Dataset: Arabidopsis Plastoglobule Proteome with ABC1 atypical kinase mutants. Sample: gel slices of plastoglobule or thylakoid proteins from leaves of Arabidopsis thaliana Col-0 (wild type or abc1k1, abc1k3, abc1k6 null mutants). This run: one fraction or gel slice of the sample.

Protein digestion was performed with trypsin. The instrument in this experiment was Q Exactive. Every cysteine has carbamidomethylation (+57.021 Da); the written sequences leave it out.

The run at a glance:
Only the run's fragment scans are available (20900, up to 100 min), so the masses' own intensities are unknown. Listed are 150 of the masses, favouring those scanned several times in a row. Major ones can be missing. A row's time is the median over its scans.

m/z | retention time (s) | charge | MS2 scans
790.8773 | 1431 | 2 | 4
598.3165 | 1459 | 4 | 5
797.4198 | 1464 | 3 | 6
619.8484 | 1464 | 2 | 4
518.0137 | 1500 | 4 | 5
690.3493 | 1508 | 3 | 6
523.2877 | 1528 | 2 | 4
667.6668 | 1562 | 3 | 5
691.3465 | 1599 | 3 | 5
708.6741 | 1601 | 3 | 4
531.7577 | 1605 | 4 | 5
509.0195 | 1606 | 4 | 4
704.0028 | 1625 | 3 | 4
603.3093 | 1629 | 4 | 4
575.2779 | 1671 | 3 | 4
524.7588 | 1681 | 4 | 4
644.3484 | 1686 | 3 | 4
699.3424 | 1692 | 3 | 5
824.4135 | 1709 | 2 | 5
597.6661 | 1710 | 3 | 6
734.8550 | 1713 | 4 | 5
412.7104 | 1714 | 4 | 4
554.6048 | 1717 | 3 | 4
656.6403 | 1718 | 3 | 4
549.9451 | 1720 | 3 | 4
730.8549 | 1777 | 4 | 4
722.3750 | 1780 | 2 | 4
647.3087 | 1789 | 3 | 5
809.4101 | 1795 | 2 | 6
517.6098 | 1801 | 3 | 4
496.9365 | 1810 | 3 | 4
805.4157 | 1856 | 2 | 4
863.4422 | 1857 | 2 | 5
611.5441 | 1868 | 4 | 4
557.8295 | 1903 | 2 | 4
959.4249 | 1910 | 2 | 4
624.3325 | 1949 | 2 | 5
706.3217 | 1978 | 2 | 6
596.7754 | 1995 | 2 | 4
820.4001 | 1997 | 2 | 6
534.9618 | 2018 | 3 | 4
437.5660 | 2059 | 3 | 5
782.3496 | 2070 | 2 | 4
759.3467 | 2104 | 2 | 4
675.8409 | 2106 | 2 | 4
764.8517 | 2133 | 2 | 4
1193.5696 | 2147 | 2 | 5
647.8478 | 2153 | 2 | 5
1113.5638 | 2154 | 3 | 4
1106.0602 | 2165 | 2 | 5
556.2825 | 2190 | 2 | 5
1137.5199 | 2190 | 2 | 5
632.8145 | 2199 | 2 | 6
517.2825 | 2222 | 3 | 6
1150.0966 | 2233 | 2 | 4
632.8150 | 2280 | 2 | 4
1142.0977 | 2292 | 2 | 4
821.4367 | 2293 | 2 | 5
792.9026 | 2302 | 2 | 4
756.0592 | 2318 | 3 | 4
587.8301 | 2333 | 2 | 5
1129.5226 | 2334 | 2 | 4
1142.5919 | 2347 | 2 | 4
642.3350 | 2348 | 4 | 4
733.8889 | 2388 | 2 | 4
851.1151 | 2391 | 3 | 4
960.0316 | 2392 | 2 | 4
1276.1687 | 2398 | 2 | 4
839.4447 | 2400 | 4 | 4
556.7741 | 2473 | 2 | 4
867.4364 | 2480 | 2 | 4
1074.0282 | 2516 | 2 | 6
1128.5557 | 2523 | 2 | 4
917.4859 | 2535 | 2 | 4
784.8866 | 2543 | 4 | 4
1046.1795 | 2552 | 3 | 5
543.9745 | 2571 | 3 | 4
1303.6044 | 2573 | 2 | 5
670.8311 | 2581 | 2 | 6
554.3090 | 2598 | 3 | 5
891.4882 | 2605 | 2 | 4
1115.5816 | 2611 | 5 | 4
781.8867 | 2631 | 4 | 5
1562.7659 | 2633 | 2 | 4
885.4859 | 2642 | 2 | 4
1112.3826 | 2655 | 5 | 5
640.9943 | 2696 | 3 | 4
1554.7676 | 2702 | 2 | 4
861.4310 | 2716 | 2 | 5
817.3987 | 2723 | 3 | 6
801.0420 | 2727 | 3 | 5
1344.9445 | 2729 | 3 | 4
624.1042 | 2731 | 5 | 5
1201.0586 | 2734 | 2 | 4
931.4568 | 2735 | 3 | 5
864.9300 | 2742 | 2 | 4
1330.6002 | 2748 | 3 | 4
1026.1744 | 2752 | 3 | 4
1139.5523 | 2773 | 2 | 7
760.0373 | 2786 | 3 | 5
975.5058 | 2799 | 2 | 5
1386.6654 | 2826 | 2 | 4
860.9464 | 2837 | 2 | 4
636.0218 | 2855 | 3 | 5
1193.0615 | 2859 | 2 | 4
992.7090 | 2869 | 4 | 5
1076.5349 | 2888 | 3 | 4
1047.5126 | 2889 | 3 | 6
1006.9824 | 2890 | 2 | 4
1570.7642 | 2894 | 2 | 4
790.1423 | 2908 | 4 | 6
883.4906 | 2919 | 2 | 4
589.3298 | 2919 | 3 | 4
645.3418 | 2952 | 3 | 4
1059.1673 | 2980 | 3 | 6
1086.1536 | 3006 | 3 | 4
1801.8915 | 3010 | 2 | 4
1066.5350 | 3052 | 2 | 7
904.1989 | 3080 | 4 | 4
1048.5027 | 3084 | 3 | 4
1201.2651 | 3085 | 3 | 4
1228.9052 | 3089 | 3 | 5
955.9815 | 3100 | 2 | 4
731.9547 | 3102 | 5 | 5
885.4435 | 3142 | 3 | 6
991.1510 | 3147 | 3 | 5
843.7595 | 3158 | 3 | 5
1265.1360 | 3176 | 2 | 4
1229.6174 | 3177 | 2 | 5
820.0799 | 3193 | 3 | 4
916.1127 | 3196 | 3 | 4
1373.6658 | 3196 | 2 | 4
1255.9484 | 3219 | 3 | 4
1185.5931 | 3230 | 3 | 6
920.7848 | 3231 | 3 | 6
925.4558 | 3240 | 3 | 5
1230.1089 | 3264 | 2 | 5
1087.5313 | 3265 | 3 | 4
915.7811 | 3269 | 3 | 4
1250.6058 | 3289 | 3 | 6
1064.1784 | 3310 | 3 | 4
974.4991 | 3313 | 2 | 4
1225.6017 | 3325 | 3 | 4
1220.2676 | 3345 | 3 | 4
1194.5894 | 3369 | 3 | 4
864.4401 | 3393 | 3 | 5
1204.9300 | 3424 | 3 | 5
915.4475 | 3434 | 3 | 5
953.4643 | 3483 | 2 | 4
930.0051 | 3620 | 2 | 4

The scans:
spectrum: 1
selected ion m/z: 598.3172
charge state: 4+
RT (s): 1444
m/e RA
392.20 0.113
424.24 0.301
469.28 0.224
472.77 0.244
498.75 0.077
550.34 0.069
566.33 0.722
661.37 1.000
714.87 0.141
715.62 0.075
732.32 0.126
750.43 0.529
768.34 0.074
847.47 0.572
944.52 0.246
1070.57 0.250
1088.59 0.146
Interpreted peaks: y4 (469.28) | y5 (566.33) | y7 (750.43) | y8 (847.47) | y8^2 (424.24) | y9 (944.52) | y9^2 (472.77) | b10 (1088.59) | b6-H2O (661.37) | b10-H2O (1070.57) | b14-H2O^2 (714.87) | int PQKPV (550.34)
Shortlist:
#1 EPQKPVPPSQPSSSPPPSPPPQK | fairly confident
Protein: Light-harvesting complex-like protein OHP2, chloroplastic (OHP2, Q9FEC1)

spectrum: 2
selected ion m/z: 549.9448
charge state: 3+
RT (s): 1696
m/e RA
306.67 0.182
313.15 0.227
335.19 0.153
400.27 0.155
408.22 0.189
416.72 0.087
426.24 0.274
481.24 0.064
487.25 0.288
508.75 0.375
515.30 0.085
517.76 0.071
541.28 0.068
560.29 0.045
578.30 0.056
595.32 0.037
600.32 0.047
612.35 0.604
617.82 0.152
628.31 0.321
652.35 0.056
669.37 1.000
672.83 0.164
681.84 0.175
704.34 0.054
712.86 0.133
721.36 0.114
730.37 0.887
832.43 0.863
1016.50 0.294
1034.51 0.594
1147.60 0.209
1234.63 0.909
Interpreted peaks: y3 (400.27) | y4 (515.30) | y5 (612.35) | y6 (669.37) | y6^2 (335.19) | y7 (832.43) | y7^2 (416.72) | y8 (1034.51) | y8^2 (517.76) | y9 (1147.60) | y10 (1234.63) | y10^2 (617.82) | y11^2 (681.84) | y12^2 (730.37) | y12^3 (487.25) | y5-NH3 (595.32) | y6-NH3 (652.35) | y8-H2O (1016.50) | y8-H2O^2 (508.75) | y12-H2O^2 (721.36) | int PQS (313.15) | int PQSI (426.24) | int PQSIW[Oxidation] (628.31)
Shortlist:
#1 STPQSIW[Oxidation]YGPDRPK | fairly confident
Protein: Chlorophyll a-b binding protein 2.2, chloroplastic (LHCB2.2, Q9S7J7) (or a close relative)

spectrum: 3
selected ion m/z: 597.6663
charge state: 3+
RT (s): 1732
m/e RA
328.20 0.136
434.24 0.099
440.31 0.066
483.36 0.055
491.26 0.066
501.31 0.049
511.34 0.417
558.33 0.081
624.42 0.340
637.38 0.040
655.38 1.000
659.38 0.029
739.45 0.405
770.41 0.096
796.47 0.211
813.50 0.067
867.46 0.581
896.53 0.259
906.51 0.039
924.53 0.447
Interpreted peaks: y5 (501.31) | y6 (558.33) | y7 (655.38) | y7^2 (328.20) | y8 (770.41) | y9 (867.46) | y9^2 (434.24) | b4 (440.31) | b5 (511.34) | b6 (624.42) | b7 (739.45) | b8 (796.47) | b9 (924.53) | y7-H2O (637.38) | b9-H2O (906.51) | a9 (896.53)
Shortlist:
#1 RLVAAIDGQPDPGGPTVK | confident
Protein: UPF0603 protein At1g54780, chloroplastic (At1g54780, Q9ZVL6)

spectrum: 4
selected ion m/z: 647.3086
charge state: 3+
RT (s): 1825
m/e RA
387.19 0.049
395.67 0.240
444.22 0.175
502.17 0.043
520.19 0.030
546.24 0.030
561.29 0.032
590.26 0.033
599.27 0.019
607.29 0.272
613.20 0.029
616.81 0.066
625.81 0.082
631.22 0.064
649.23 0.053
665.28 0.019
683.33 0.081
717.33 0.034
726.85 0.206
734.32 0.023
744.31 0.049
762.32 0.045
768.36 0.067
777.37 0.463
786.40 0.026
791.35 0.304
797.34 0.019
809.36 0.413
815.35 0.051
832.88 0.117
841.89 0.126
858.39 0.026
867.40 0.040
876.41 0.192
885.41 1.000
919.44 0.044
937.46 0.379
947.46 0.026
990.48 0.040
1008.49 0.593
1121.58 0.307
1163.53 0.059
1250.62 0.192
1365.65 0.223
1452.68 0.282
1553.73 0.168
Interpreted peaks: y4 (444.22) | y5 (607.29) | y6 (809.36) | y7 (937.46) | y8 (1008.49) | y9 (1121.58) | y10 (1250.62) | y10^2 (625.81) | y11 (1365.65) | y11^2 (683.33) | y12 (1452.68) | y12^2 (726.85) | y14^2 (841.89) | y15^2 (885.41) | b4 (387.19) | b14 (1553.73) | b14^2 (777.37) | y5-NH3 (590.26) | y6-H2O (791.35) | y7-H2O (919.44) | y8-H2O (990.48) | y10-H2O^2 (616.81) | y15-H2O^2 (876.41) | b14-H2O^2 (768.36)
Shortlist:
#1 AVSETSDELAKW[Oxidation]YGPDR | fairly confident
Protein: Chlorophyll a-b binding protein CP26, chloroplastic (LHCB5, Q9XF89)

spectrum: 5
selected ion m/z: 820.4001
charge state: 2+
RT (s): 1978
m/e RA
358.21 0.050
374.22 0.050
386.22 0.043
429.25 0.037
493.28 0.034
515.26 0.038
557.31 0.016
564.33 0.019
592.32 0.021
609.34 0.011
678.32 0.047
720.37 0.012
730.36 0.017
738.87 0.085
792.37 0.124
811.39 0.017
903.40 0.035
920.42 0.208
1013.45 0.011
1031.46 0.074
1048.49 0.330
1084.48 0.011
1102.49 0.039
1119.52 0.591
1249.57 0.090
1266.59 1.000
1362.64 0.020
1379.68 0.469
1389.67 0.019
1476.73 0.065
Interpreted peaks: y3 (386.22) | y4 (515.26) | y5 (678.32) | y6 (792.37) | y7 (920.42) | y8 (1048.49) | y9 (1119.52) | y10 (1266.59) | y11 (1379.68) | y12 (1476.73) | y12^2 (738.87) | b5 (592.32) | b6 (720.37) | y7-NH3 (903.40) | y8-NH3 (1031.46) | y9-NH3 (1102.49) | y10-NH3 (1249.57) | y11-NH3 (1362.64) | y12-NH3^2 (730.36) | prec-H2O^2 (811.39) | int PIFA (429.25) | int PIFAQ (557.31)
Shortlist:
#1 YPIFAQQNYENPR | confident
Protein: Cytochrome f (petA, P56771)

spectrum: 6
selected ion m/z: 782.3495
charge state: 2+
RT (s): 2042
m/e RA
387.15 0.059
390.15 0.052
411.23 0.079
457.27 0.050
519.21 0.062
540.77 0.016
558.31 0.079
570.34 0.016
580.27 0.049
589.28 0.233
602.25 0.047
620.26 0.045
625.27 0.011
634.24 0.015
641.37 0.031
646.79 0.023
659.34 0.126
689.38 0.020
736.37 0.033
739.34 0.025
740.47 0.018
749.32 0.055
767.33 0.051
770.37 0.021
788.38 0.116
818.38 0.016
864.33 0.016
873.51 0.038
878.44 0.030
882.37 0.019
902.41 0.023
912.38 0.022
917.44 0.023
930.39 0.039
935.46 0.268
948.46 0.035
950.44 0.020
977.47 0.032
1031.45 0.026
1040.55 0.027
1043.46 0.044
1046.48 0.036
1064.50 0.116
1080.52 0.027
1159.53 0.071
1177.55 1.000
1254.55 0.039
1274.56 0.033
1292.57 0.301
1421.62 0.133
Interpreted peaks: y3 (411.23) | y5 (659.34) | y6 (788.38) | y7 (935.46) | y8 (1064.50) | y9 (1177.55) | y9^2 (589.28) | y10 (1292.57) | y10^2 (646.79) | y11 (1421.62) | b4 (387.15) | y6-H2O (770.37) | y7-H2O (917.44) | y8-H2O (1046.48) | y9-H2O (1159.53) | y9-H2O^2 (580.27) | y10-H2O (1274.56) | int P[Oxidation]EFE (519.21) | int P[Oxidation]EFET (620.26) | int P[Oxidation]EFETF (767.33)
Shortlist:
#1 AAEDP[Oxidation]EFETFYTK | fairly confident
Protein: Photosystem II D2 protein (psbD, P56761)

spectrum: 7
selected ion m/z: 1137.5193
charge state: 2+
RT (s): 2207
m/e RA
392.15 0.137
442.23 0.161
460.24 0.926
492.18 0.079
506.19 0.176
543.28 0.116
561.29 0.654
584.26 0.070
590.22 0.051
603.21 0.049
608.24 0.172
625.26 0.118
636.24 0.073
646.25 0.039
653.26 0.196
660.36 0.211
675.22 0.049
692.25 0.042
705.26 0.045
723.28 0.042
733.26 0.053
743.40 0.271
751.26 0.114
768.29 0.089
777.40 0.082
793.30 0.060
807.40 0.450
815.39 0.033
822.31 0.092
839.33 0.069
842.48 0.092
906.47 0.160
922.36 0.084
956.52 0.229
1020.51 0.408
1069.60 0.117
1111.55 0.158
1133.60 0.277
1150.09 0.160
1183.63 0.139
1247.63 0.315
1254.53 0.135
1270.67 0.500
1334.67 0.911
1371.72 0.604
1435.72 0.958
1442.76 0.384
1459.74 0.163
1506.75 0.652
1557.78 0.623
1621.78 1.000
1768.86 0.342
Interpreted peaks: y4 (460.24) | y5 (561.29) | y6 (660.36) | y7 (807.40) | y8 (906.47) | y9 (1020.51) | y10 (1133.60) | y11 (1247.63) | y12 (1334.67) | y13 (1435.72) | y14 (1506.75) | y15 (1621.78) | y16 (1768.86) | b4 (506.19) | b5 (653.26) | b6 (768.29) | b7 (839.33) | b11 (1254.53) | y4-H2O (442.23) | y5-H2O (543.28) | y10-CH4SO (1069.60) | y11-CH4SO (1183.63) | y12-CH4SO (1270.67) | y13-CH4SO (1371.72) | y14-CH4SO (1442.76) | y15-CH4SO (1557.78) | b6-NH3 (751.26) | b7-NH3 (822.31) | b8-H2O (922.36) | a5 (625.26) | int DNFD (492.18)
Shortlist:
#1 FEDNFDATSNLNVM[Oxidation]VTPTDK | confident
Protein: Oxygen-evolving enhancer protein 2-1, chloroplastic (PSBP1, Q42029)

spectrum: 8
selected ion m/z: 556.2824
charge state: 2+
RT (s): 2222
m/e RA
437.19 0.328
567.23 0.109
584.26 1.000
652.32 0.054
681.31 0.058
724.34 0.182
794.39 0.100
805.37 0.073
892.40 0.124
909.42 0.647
Interpreted peaks: b4 (437.19) | b5 (584.26) | b6 (681.31) | b7 (794.39) | b8 (909.42) | b5-NH3 (567.23) | b8-NH3 (892.40)
Shortlist:
#1 NAHNFPLDLA | confident
Protein: Photosystem II protein D1 (psbA, P83755)

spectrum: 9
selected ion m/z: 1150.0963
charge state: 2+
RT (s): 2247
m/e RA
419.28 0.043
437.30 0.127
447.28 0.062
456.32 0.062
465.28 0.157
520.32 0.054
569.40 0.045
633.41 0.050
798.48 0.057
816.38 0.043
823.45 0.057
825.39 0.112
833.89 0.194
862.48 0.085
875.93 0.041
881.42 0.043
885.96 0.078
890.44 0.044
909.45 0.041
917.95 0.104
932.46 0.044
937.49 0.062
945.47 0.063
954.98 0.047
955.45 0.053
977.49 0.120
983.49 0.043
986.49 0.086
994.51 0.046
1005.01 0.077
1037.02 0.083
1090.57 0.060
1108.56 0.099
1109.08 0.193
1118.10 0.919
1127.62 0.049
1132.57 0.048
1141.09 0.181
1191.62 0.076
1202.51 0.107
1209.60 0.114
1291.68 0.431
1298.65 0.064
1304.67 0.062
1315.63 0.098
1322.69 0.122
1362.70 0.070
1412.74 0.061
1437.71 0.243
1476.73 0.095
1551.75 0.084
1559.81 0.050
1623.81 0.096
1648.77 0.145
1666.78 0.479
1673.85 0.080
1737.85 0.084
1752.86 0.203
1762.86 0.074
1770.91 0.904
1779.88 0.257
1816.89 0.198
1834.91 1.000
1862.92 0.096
Interpreted peaks: y4 (520.32) | y5 (633.41) | y7 (862.48) | y8 (977.49) | y9 (1090.57) | y10 (1191.62) | y12 (1362.70) | y13 (1476.73) | y14 (1623.81) | y15 (1737.85) | y16 (1834.91) | y16^2 (917.95) | y17^2 (986.49) | y18^2 (1037.02) | b4 (465.28) | b7 (823.45) | b8 (937.49) | b9 (994.51) | b10 (1108.56) | b11 (1209.60) | b12 (1322.69) | b13 (1437.71) | b14 (1551.75) | b15 (1666.78) | b15^2 (833.89) | b16 (1779.88) | b16^2 (890.44) | y4-CH4SO (456.32) | y5-CH4SO (569.40) | y7-CH4SO (798.48) | y13-CH4SO (1412.74) | y14-CH4SO (1559.81) | y15-CH4SO (1673.85) | y16-CH4SO (1770.91) | y16-H2O (1816.89) | y16-CH4SO^2 (885.96) | y16-NH3^2 (909.45) | y18-CH4SO^2 (1005.01) | b4-H2O (447.28) | b12-H2O (1304.67) | b15-H2O (1648.77) | b15-NH3^2 (825.39) | b16-NH3 (1762.86) | b16-H2O^2 (881.42) | b17-CH4SO (1862.92) | b17-NH3^2 (955.45) | prec-CH4SO^2 (1118.10) | prec-H2O^2 (1141.09)
Shortlist:
#1 IITHPNFNGNTLDNDIM[Oxidation]LIK | confident
Protein: Trypsin (P00761, Sus scrofa), a common contaminant

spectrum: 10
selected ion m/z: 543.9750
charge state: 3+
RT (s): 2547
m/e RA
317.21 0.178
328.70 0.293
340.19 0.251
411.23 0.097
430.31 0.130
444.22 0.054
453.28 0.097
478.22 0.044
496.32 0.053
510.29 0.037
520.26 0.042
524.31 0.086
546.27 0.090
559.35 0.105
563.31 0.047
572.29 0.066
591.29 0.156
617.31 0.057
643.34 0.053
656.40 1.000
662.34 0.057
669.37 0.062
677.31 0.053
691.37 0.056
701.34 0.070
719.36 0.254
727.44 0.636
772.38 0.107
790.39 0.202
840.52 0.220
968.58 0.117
Interpreted peaks: y4 (430.31) | y5 (559.35) | y6 (656.40) | y6^2 (328.70) | y7 (727.44) | y8 (840.52) | y10 (968.58) | b5 (520.26) | b6 (591.29) | b7 (662.34) | b8 (719.36) | b9 (790.39) | b8-H2O (701.34) | b9-H2O (772.38) | a6 (563.31) | a8 (691.37) | int IAPE (411.23) | int PEILG (510.29)
Shortlist:
#1 FAMLGAAGAIAPEILGK | confident
Protein: Photosystem I chlorophyll a/b-binding protein 3-1, chloroplastic (LHCA3, Q9SY97)

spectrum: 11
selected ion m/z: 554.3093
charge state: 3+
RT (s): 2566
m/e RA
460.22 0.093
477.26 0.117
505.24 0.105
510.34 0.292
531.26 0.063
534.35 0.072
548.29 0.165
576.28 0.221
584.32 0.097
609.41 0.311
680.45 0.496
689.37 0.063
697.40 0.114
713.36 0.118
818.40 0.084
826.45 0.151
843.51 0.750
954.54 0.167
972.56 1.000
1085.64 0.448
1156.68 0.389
Interpreted peaks: y4 (510.34) | y5 (609.41) | y6 (680.45) | y7 (843.51) | y8 (972.56) | y9 (1085.64) | y10 (1156.68) | b6 (505.24) | b7 (576.28) | b8 (689.37) | b9 (818.40) | y8-H2O (954.54) | a7 (548.29)
Shortlist:
#1 YGGVGAAIEYAVLHLK | fairly confident
Protein: Beta carbonic anhydrase 1, chloroplastic (BCA1, P27140)

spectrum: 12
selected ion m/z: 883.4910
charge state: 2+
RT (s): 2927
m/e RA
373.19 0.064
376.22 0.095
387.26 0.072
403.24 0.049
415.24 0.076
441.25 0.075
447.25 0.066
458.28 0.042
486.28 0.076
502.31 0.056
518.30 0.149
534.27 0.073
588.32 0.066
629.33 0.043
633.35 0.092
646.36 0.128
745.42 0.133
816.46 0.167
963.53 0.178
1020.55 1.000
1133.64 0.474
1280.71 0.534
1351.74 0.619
Interpreted peaks: y4 (376.22) | y5 (447.25) | y6 (518.30) | y7 (646.36) | y8 (745.42) | y9 (816.46) | y10 (963.53) | y11 (1020.55) | y12 (1133.64) | y13 (1280.71) | y14 (1351.74) | b4 (415.24) | b5 (486.28) | b6 (633.35) | y7-NH3 (629.33)
Shortlist:
#1 LAMVAFLGFAVQAAATGK | confident
Protein: Chlorophyll a-b binding protein CP29.1, chloroplastic (LHCB4.1, Q07473)

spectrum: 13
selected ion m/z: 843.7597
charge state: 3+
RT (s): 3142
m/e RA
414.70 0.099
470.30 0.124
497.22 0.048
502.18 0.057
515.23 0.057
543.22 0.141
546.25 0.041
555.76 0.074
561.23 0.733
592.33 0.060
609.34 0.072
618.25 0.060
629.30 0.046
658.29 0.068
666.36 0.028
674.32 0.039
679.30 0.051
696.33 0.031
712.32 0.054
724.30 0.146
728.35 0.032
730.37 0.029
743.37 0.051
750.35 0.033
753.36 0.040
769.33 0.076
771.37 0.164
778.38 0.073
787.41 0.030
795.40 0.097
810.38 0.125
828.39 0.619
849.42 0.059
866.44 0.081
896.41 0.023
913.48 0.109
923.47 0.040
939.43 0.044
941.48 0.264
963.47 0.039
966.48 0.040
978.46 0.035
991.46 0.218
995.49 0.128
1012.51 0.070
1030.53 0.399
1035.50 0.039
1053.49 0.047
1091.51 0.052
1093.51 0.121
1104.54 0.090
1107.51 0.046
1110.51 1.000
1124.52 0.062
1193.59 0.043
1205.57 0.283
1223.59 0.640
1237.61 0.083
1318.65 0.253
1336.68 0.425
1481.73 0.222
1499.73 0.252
Interpreted peaks: y5 (470.30) | y11 (1030.53) | y12 (1193.59) | b7 (609.34) | b8 (666.36) | b9 (795.40) | b10 (866.44) | b11 (995.49) | b12 (1110.51) | b13 (1223.59) | b14 (1336.68) | b15 (1499.73) | y11-H2O (1012.51) | b9-NH3 (778.38) | b10-NH3 (849.42) | b11-NH3 (978.46) | b13-H2O (1205.57) | b14-H2O (1318.65) | b15-H2O (1481.73) | int PGGSFD (561.23)
Shortlist:
#1 VAGNGPLGEAEDLLYPGGSFDPLGLA | fairly confident
Protein: Chlorophyll a-b binding protein 2, chloroplastic (LHCB1.1, P0CJ48) (or a close relative)

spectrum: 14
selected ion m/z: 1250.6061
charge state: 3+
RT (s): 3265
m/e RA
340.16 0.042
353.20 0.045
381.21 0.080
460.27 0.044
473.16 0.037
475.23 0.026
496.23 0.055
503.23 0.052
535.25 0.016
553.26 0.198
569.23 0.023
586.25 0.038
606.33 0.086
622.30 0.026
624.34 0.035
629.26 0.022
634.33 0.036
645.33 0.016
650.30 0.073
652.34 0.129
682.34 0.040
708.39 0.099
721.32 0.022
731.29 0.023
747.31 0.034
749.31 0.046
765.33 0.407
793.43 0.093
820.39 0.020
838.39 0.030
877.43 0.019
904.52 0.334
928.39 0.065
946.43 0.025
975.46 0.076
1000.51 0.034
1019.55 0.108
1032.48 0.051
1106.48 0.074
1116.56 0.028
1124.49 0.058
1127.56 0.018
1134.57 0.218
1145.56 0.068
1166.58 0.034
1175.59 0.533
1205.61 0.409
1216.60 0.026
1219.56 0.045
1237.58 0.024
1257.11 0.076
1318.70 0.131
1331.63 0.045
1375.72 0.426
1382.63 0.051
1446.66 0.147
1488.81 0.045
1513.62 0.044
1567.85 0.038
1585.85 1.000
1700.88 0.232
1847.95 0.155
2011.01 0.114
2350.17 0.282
Interpreted peaks: y4 (460.27) | y6 (708.39) | y8 (904.52) | y9 (1019.55) | y10 (1134.57) | y11 (1205.61) | y12 (1318.70) | y13 (1375.72) | y14 (1488.81) | y15 (1585.85) | y15^2 (793.43) | y16 (1700.88) | y17 (1847.95) | y18 (2011.01) | y22 (2350.17) | y22^2 (1175.59) | y23^2 (1257.11) | b4 (381.21) | b6 (553.26) | b7 (652.34) | b9 (838.39) | b12 (1124.49) | b13 (1237.58) | y10-H2O (1116.56) | y15-H2O (1567.85) | y22-H2O^2 (1166.58) | b6-H2O (535.25) | b7-H2O (634.33) | b9-H2O (820.39) | b12-H2O (1106.48) | b13-H2O (1219.56) | b14-H2O (1382.63) | a7 (624.34) | int PGGQ (340.16) | int PGGQY (503.23) | int PVTFAE (645.33) | int PGGQYF (650.30)
Shortlist:
#1 IN[Ammonia-loss]GLDGVGEGNDLYPGGQYFDPLGLADDPVTFAELK | leaning
Protein: Chlorophyll a-b binding protein 3, chloroplastic (LHCB3, Q9S7M0), if the peptide is right

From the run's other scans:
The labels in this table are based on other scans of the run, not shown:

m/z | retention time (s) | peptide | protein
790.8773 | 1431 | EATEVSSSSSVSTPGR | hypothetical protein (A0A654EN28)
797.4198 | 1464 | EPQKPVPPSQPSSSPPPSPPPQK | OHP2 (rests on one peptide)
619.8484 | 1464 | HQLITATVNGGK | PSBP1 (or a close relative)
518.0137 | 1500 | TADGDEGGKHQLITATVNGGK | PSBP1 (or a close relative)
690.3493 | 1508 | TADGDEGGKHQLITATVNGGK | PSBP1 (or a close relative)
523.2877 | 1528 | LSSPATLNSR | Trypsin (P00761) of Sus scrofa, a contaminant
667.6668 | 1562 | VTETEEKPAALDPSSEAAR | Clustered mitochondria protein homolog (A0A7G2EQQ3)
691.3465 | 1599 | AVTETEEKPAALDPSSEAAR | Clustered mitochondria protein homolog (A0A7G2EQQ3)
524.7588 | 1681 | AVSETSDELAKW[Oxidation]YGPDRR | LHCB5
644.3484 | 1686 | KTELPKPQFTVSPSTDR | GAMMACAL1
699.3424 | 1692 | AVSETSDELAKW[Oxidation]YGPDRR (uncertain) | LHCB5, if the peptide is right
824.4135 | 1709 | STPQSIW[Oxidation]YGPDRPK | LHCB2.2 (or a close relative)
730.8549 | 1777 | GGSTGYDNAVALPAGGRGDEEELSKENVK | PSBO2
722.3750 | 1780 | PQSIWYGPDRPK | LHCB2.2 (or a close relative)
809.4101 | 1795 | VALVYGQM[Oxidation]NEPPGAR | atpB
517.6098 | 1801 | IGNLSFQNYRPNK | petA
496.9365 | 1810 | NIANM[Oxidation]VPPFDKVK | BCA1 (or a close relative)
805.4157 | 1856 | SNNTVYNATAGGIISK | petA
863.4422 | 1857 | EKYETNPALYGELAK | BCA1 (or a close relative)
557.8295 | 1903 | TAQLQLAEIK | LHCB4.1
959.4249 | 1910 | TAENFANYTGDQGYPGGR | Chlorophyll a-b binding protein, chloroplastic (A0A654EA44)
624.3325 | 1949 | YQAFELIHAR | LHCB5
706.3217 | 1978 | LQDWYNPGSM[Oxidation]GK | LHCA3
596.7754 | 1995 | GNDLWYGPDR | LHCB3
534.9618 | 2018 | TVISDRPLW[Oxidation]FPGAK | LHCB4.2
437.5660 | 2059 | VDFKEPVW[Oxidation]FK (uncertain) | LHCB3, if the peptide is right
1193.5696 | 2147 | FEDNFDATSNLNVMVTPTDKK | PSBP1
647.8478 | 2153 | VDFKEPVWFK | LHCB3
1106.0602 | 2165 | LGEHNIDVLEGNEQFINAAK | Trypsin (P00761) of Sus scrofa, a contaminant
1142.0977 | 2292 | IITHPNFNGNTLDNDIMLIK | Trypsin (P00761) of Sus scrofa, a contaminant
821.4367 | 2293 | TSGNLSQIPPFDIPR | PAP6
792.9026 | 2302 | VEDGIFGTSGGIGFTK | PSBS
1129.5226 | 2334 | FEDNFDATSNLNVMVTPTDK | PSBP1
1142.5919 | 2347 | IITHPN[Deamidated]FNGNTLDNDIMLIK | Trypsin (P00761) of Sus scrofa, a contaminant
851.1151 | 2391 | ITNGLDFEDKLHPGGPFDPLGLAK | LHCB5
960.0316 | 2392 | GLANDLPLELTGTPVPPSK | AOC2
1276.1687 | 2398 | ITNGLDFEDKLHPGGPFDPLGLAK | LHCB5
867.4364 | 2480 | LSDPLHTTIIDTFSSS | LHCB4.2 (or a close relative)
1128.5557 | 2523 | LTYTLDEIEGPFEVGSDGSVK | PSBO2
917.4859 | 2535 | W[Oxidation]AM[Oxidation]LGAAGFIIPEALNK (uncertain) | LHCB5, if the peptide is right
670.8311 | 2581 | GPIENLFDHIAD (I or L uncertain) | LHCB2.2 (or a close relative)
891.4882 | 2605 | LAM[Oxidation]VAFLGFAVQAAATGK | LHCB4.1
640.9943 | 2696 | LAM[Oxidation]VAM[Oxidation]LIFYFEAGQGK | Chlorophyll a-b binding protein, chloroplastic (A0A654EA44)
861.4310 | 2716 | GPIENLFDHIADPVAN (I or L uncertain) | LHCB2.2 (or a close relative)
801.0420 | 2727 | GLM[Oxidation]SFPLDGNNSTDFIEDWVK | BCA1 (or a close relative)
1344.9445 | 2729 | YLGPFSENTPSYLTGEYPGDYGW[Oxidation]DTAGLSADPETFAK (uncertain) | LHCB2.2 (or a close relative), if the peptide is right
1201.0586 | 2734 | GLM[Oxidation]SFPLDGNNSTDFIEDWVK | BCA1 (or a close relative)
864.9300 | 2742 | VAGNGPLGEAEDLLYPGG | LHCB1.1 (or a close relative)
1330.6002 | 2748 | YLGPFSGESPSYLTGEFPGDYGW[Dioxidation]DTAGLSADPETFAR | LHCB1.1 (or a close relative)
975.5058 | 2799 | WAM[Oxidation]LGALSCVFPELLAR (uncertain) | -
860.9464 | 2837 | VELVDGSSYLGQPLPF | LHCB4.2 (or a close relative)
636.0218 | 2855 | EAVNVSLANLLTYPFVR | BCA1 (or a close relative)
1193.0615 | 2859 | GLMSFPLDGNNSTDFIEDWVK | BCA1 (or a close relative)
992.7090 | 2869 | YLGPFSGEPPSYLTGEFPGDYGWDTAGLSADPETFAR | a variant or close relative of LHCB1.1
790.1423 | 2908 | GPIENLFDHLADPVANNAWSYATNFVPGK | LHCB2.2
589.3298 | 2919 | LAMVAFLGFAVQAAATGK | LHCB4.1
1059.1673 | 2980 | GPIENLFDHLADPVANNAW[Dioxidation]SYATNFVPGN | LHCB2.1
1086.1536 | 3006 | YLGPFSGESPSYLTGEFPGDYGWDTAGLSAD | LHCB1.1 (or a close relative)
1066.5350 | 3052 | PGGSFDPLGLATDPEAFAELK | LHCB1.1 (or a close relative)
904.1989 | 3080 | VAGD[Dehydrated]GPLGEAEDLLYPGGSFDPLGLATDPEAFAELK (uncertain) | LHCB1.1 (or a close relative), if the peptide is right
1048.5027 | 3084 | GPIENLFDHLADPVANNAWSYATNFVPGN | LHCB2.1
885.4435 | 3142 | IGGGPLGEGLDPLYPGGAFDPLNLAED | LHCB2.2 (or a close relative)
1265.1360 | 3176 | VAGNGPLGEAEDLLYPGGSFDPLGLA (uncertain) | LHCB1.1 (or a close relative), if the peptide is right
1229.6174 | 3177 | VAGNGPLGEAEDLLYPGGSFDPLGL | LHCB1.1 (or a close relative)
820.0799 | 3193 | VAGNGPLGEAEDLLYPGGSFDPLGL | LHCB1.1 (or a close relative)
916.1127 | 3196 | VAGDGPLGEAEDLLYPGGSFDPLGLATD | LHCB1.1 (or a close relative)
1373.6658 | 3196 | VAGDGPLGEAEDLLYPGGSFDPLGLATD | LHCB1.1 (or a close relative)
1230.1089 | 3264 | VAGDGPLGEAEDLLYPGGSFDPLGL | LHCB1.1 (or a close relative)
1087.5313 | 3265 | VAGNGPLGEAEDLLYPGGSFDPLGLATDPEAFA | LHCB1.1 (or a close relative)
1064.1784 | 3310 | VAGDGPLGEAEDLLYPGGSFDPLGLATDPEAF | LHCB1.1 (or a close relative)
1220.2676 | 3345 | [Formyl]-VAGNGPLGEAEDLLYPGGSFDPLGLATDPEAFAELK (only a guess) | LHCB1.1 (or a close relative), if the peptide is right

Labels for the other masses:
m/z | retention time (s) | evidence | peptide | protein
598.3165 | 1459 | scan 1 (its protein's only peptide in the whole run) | EPQKPVPPSQPSSSPPPSPPPQK | OHP2 (rests on one peptide)
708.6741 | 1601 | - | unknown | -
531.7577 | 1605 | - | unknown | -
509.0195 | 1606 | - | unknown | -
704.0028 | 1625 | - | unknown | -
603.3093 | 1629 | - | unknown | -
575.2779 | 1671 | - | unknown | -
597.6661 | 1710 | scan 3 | RLVAAIDGQPDPGGPTVK | At1g54780
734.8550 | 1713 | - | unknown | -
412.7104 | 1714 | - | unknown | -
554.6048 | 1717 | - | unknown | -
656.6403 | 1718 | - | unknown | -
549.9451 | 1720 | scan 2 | STPQSIW[Oxidation]YGPDRPK | LHCB2.2 (or a close relative)
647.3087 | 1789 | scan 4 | AVSETSDELAKW[Oxidation]YGPDR | LHCB5
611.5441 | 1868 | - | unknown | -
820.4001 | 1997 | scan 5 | YPIFAQQNYENPR | petA
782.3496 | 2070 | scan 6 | AAEDP[Oxidation]EFETFYTK | psbD
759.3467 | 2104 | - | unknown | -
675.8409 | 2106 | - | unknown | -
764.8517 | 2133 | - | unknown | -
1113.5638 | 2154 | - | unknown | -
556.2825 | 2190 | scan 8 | NAHNFPLDLA | psbA
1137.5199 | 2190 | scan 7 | FEDNFDATSNLNVM[Oxidation]VTPTDK | PSBP1
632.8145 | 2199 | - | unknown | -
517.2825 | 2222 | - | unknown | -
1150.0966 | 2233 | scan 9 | IITHPNFNGNTLDNDIM[Oxidation]LIK | Trypsin (P00761) of Sus scrofa, a contaminant
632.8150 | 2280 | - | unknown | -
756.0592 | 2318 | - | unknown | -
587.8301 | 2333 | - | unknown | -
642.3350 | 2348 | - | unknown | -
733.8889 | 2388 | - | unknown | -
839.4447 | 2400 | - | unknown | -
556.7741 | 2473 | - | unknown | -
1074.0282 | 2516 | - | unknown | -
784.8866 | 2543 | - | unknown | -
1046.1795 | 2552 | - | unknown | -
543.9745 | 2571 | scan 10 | FAMLGAAGAIAPEILGK | LHCA3
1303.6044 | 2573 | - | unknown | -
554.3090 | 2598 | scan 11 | YGGVGAAIEYAVLHLK | BCA1
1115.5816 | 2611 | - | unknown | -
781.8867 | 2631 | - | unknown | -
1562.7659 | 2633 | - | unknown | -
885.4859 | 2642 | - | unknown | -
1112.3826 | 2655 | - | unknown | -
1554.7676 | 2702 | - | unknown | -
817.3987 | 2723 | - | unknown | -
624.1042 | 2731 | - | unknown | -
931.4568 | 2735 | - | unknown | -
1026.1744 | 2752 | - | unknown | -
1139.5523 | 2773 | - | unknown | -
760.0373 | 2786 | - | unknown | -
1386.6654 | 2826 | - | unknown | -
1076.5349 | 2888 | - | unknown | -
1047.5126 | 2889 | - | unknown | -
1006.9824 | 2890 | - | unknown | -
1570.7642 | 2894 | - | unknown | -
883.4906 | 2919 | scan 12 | LAMVAFLGFAVQAAATGK | LHCB4.1
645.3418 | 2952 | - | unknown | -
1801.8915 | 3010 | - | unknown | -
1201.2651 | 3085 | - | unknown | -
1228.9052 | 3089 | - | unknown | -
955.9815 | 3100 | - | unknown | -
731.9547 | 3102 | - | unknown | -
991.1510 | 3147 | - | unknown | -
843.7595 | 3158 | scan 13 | VAGNGPLGEAEDLLYPGGSFDPLGLA | LHCB1.1 (or a close relative)
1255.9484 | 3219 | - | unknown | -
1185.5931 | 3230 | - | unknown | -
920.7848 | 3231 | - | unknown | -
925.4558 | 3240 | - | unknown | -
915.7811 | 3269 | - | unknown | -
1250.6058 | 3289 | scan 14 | IN[Ammonia-loss]GLDGVGEGNDLYPGGQYFDPLGLADDPVTFAELK (uncertain) | LHCB3, if the peptide is right
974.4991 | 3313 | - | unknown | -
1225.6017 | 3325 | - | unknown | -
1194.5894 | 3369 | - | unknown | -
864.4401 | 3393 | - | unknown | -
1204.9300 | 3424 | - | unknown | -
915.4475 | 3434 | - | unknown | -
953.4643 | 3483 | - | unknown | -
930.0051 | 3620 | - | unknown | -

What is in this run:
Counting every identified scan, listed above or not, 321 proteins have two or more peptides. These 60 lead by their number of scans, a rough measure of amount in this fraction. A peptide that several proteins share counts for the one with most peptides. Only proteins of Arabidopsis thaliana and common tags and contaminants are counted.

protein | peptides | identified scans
Chlorophyll a-b binding protein 2, chloroplastic (LHCB1.1, P0CJ48) | 84 | 1009
Chlorophyll a-b binding protein CP26, chloroplastic (LHCB5, Q9XF89) | 55 | 801
Chlorophyll a-b binding protein 2.2, chloroplastic (LHCB2.2, Q9S7J7) | 46 | 439
Trypsin (P00761, Sus scrofa), a common contaminant | 20 | 415
Oxygen-evolving enhancer protein 2-1, chloroplastic (PSBP1, Q42029) | 19 | 328
Photosystem II D2 protein (psbD, P56761) | 21 | 261
Chlorophyll a-b binding protein CP29.2, chloroplastic (LHCB4.2, Q9XF88) | 24 | 233
Photosystem I chlorophyll a/b-binding protein 3-1, chloroplastic (LHCA3, Q9SY97) | 13 | 232
Chlorophyll a-b binding protein 3, chloroplastic (LHCB3, Q9S7M0) | 28 | 209
Beta carbonic anhydrase 1, chloroplastic (BCA1, P27140) | 26 | 186
Photosystem II protein D1 (psbA, P83755) | 10 | 181
Chlorophyll a-b binding protein CP29.1, chloroplastic (LHCB4.1, Q07473) | 9 | 175
Cytochrome f (petA, P56771) | 24 | 119
Oxygen-evolving enhancer protein 1-1, chloroplastic (PSBO1, P23321) | 25 | 74
ATP synthase subunit beta, chloroplastic (atpB, P19366) | 27 | 67
Chlorophyll a-b binding protein CP29.3, chloroplastic (LHCB4.3, Q9S7W1) | 17 | 59
Photosystem I chlorophyll a/b-binding protein 2, chloroplastic (LHCA2, Q9SYW8) | 16 | 47
Thylakoid lumenal 29 kDa protein, chloroplastic (TL29, P82281) | 11 | 37
ADP,ATP carrier protein 1, mitochondrial (AAC1, P31167) | 14 | 34
Ribulose bisphosphate carboxylase large chain (rbcL, O03042) | 17 | 33
Photosystem II 22 kDa protein, chloroplastic (PSBS, Q9XF91) | 9 | 30
Chlorophyll a-b binding protein, chloroplastic (AN1_LOCUS1714, A0A654EA44) | 8 | 28
Triosephosphate isomerase, chloroplastic (TIM, Q9SKP6) | 13 | 27
20 kDa chaperonin, chloroplastic (CPN20, O65282) | 13 | 26
Uncharacterized protein At2g37660, chloroplastic (At2g37660, O80934) | 13 | 26
PGR5-like protein 1A, chloroplastic (PGRL1A, Q8H112) | 11 | 26
hypothetical protein (AN1_LOCUS6189, A0A654EN28) | 11 | 26
Plastid-lipid-associated protein 6, chloroplastic (PAP6, Q9LW57) | 10 | 26
Uncharacterized protein At1g32220, chloroplastic (At1g32220, Q9FVR6) | 12 | 23
Probable ribose-5-phosphate isomerase 3, chloroplastic (RPI3, Q9S726) | 10 | 23
Oxygen-evolving enhancer protein 1-2, chloroplastic (PSBO2, Q9S841) | 6 | 23
ATP synthase subunit alpha, chloroplastic (atpA, P56757) | 10 | 22
Ribulose bisphosphate carboxylase/oxygenase activase, chloroplastic (RCA, P10896) | 9 | 22
Chlorophyll a-b binding protein 2.1, chloroplastic (LHCB2.1, Q9SHR7) | 3 | 21
Calcium sensing receptor, chloroplastic (CAS, Q9FN48) | 12 | 20
UPF0603 protein At1g54780, chloroplastic (At1g54780, Q9ZVL6) | 10 | 20
Ferredoxin--NADP reductase, leaf isozyme 1, chloroplastic (LFNR1, Q9FKW6) | 11 | 19
Large ribosomal subunit protein uL5c (RPL5, O04603) | 9 | 19
Protein THYLAKOID FORMATION 1, chloroplastic (THF1, Q9SKT0) | 7 | 19
Ribulose-5-phosphate-3-epimerase, chloroplastic (RPE, Q9SAU2) | 5 | 19
Probable plastid-lipid-associated protein 1, chloroplastic (PAP1, O81439) | 12 | 18
Large ribosomal subunit protein uL3c (RPL3A, Q9SKX4) | 6 | 18
Probable plastid-lipid-associated protein 2, chloroplastic (PAP2, O49629) | 10 | 16
Chlorophyll a-b binding protein 4, chloroplastic (LHCA4, P27521) | 8 | 16
Probable ATP synthase 24 kDa subunit, mitochondrial (At2g21870, Q9SJ12) | 7 | 16
Valyl-tRNA synthetase (AT9943_LOCUS19329, A0A7G2F850) | 9 | 15
ATP-dependent Clp protease proteolytic subunit 4, chloroplastic (CLPP4, Q94B60) | 7 | 15
Ferredoxin--NADP reductase, leaf isozyme 2, chloroplastic (LFNR2, Q8W493) | 7 | 15
Clustered mitochondria protein homolog (AT9943_LOCUS13402, A0A7G2EQQ3) | 6 | 15
Elongation factor Tu, chloroplastic (TUFA, P17745) | 11 | 14
Allene oxide cyclase 2, chloroplastic (AOC2, Q9LS02) | 7 | 14
NAD(P)H-quinone oxidoreductase subunit S, chloroplastic (ndhS, Q9T0A4) | 7 | 14
Magnesium protoporphyrin IX methyltransferase, chloroplastic (CHLM, Q9SW18) | 5 | 14
Ribosome-recycling factor, chloroplastic (RRF, Q9M1X0) | 8 | 13
ATP synthase gamma chain 1, chloroplastic (ATPC1, Q01908) | 8 | 13
Large ribosomal subunit protein uL15c (RPL15, P25873) | 7 | 13
Mitochondrial outer membrane protein porin 3 (VDAC3, Q9SMX3) | 7 | 13
Gamma carbonic anhydrase-like 1, mitochondrial (GAMMACAL1, Q9FMV1) | 6 | 13
Triose phosphate/phosphate translocator TPT, chloroplastic (TPT, Q9ZSR7) | 4 | 13
hypothetical protein (AT9943_LOCUS1391, A0A7G2DTK3) | 9 | 12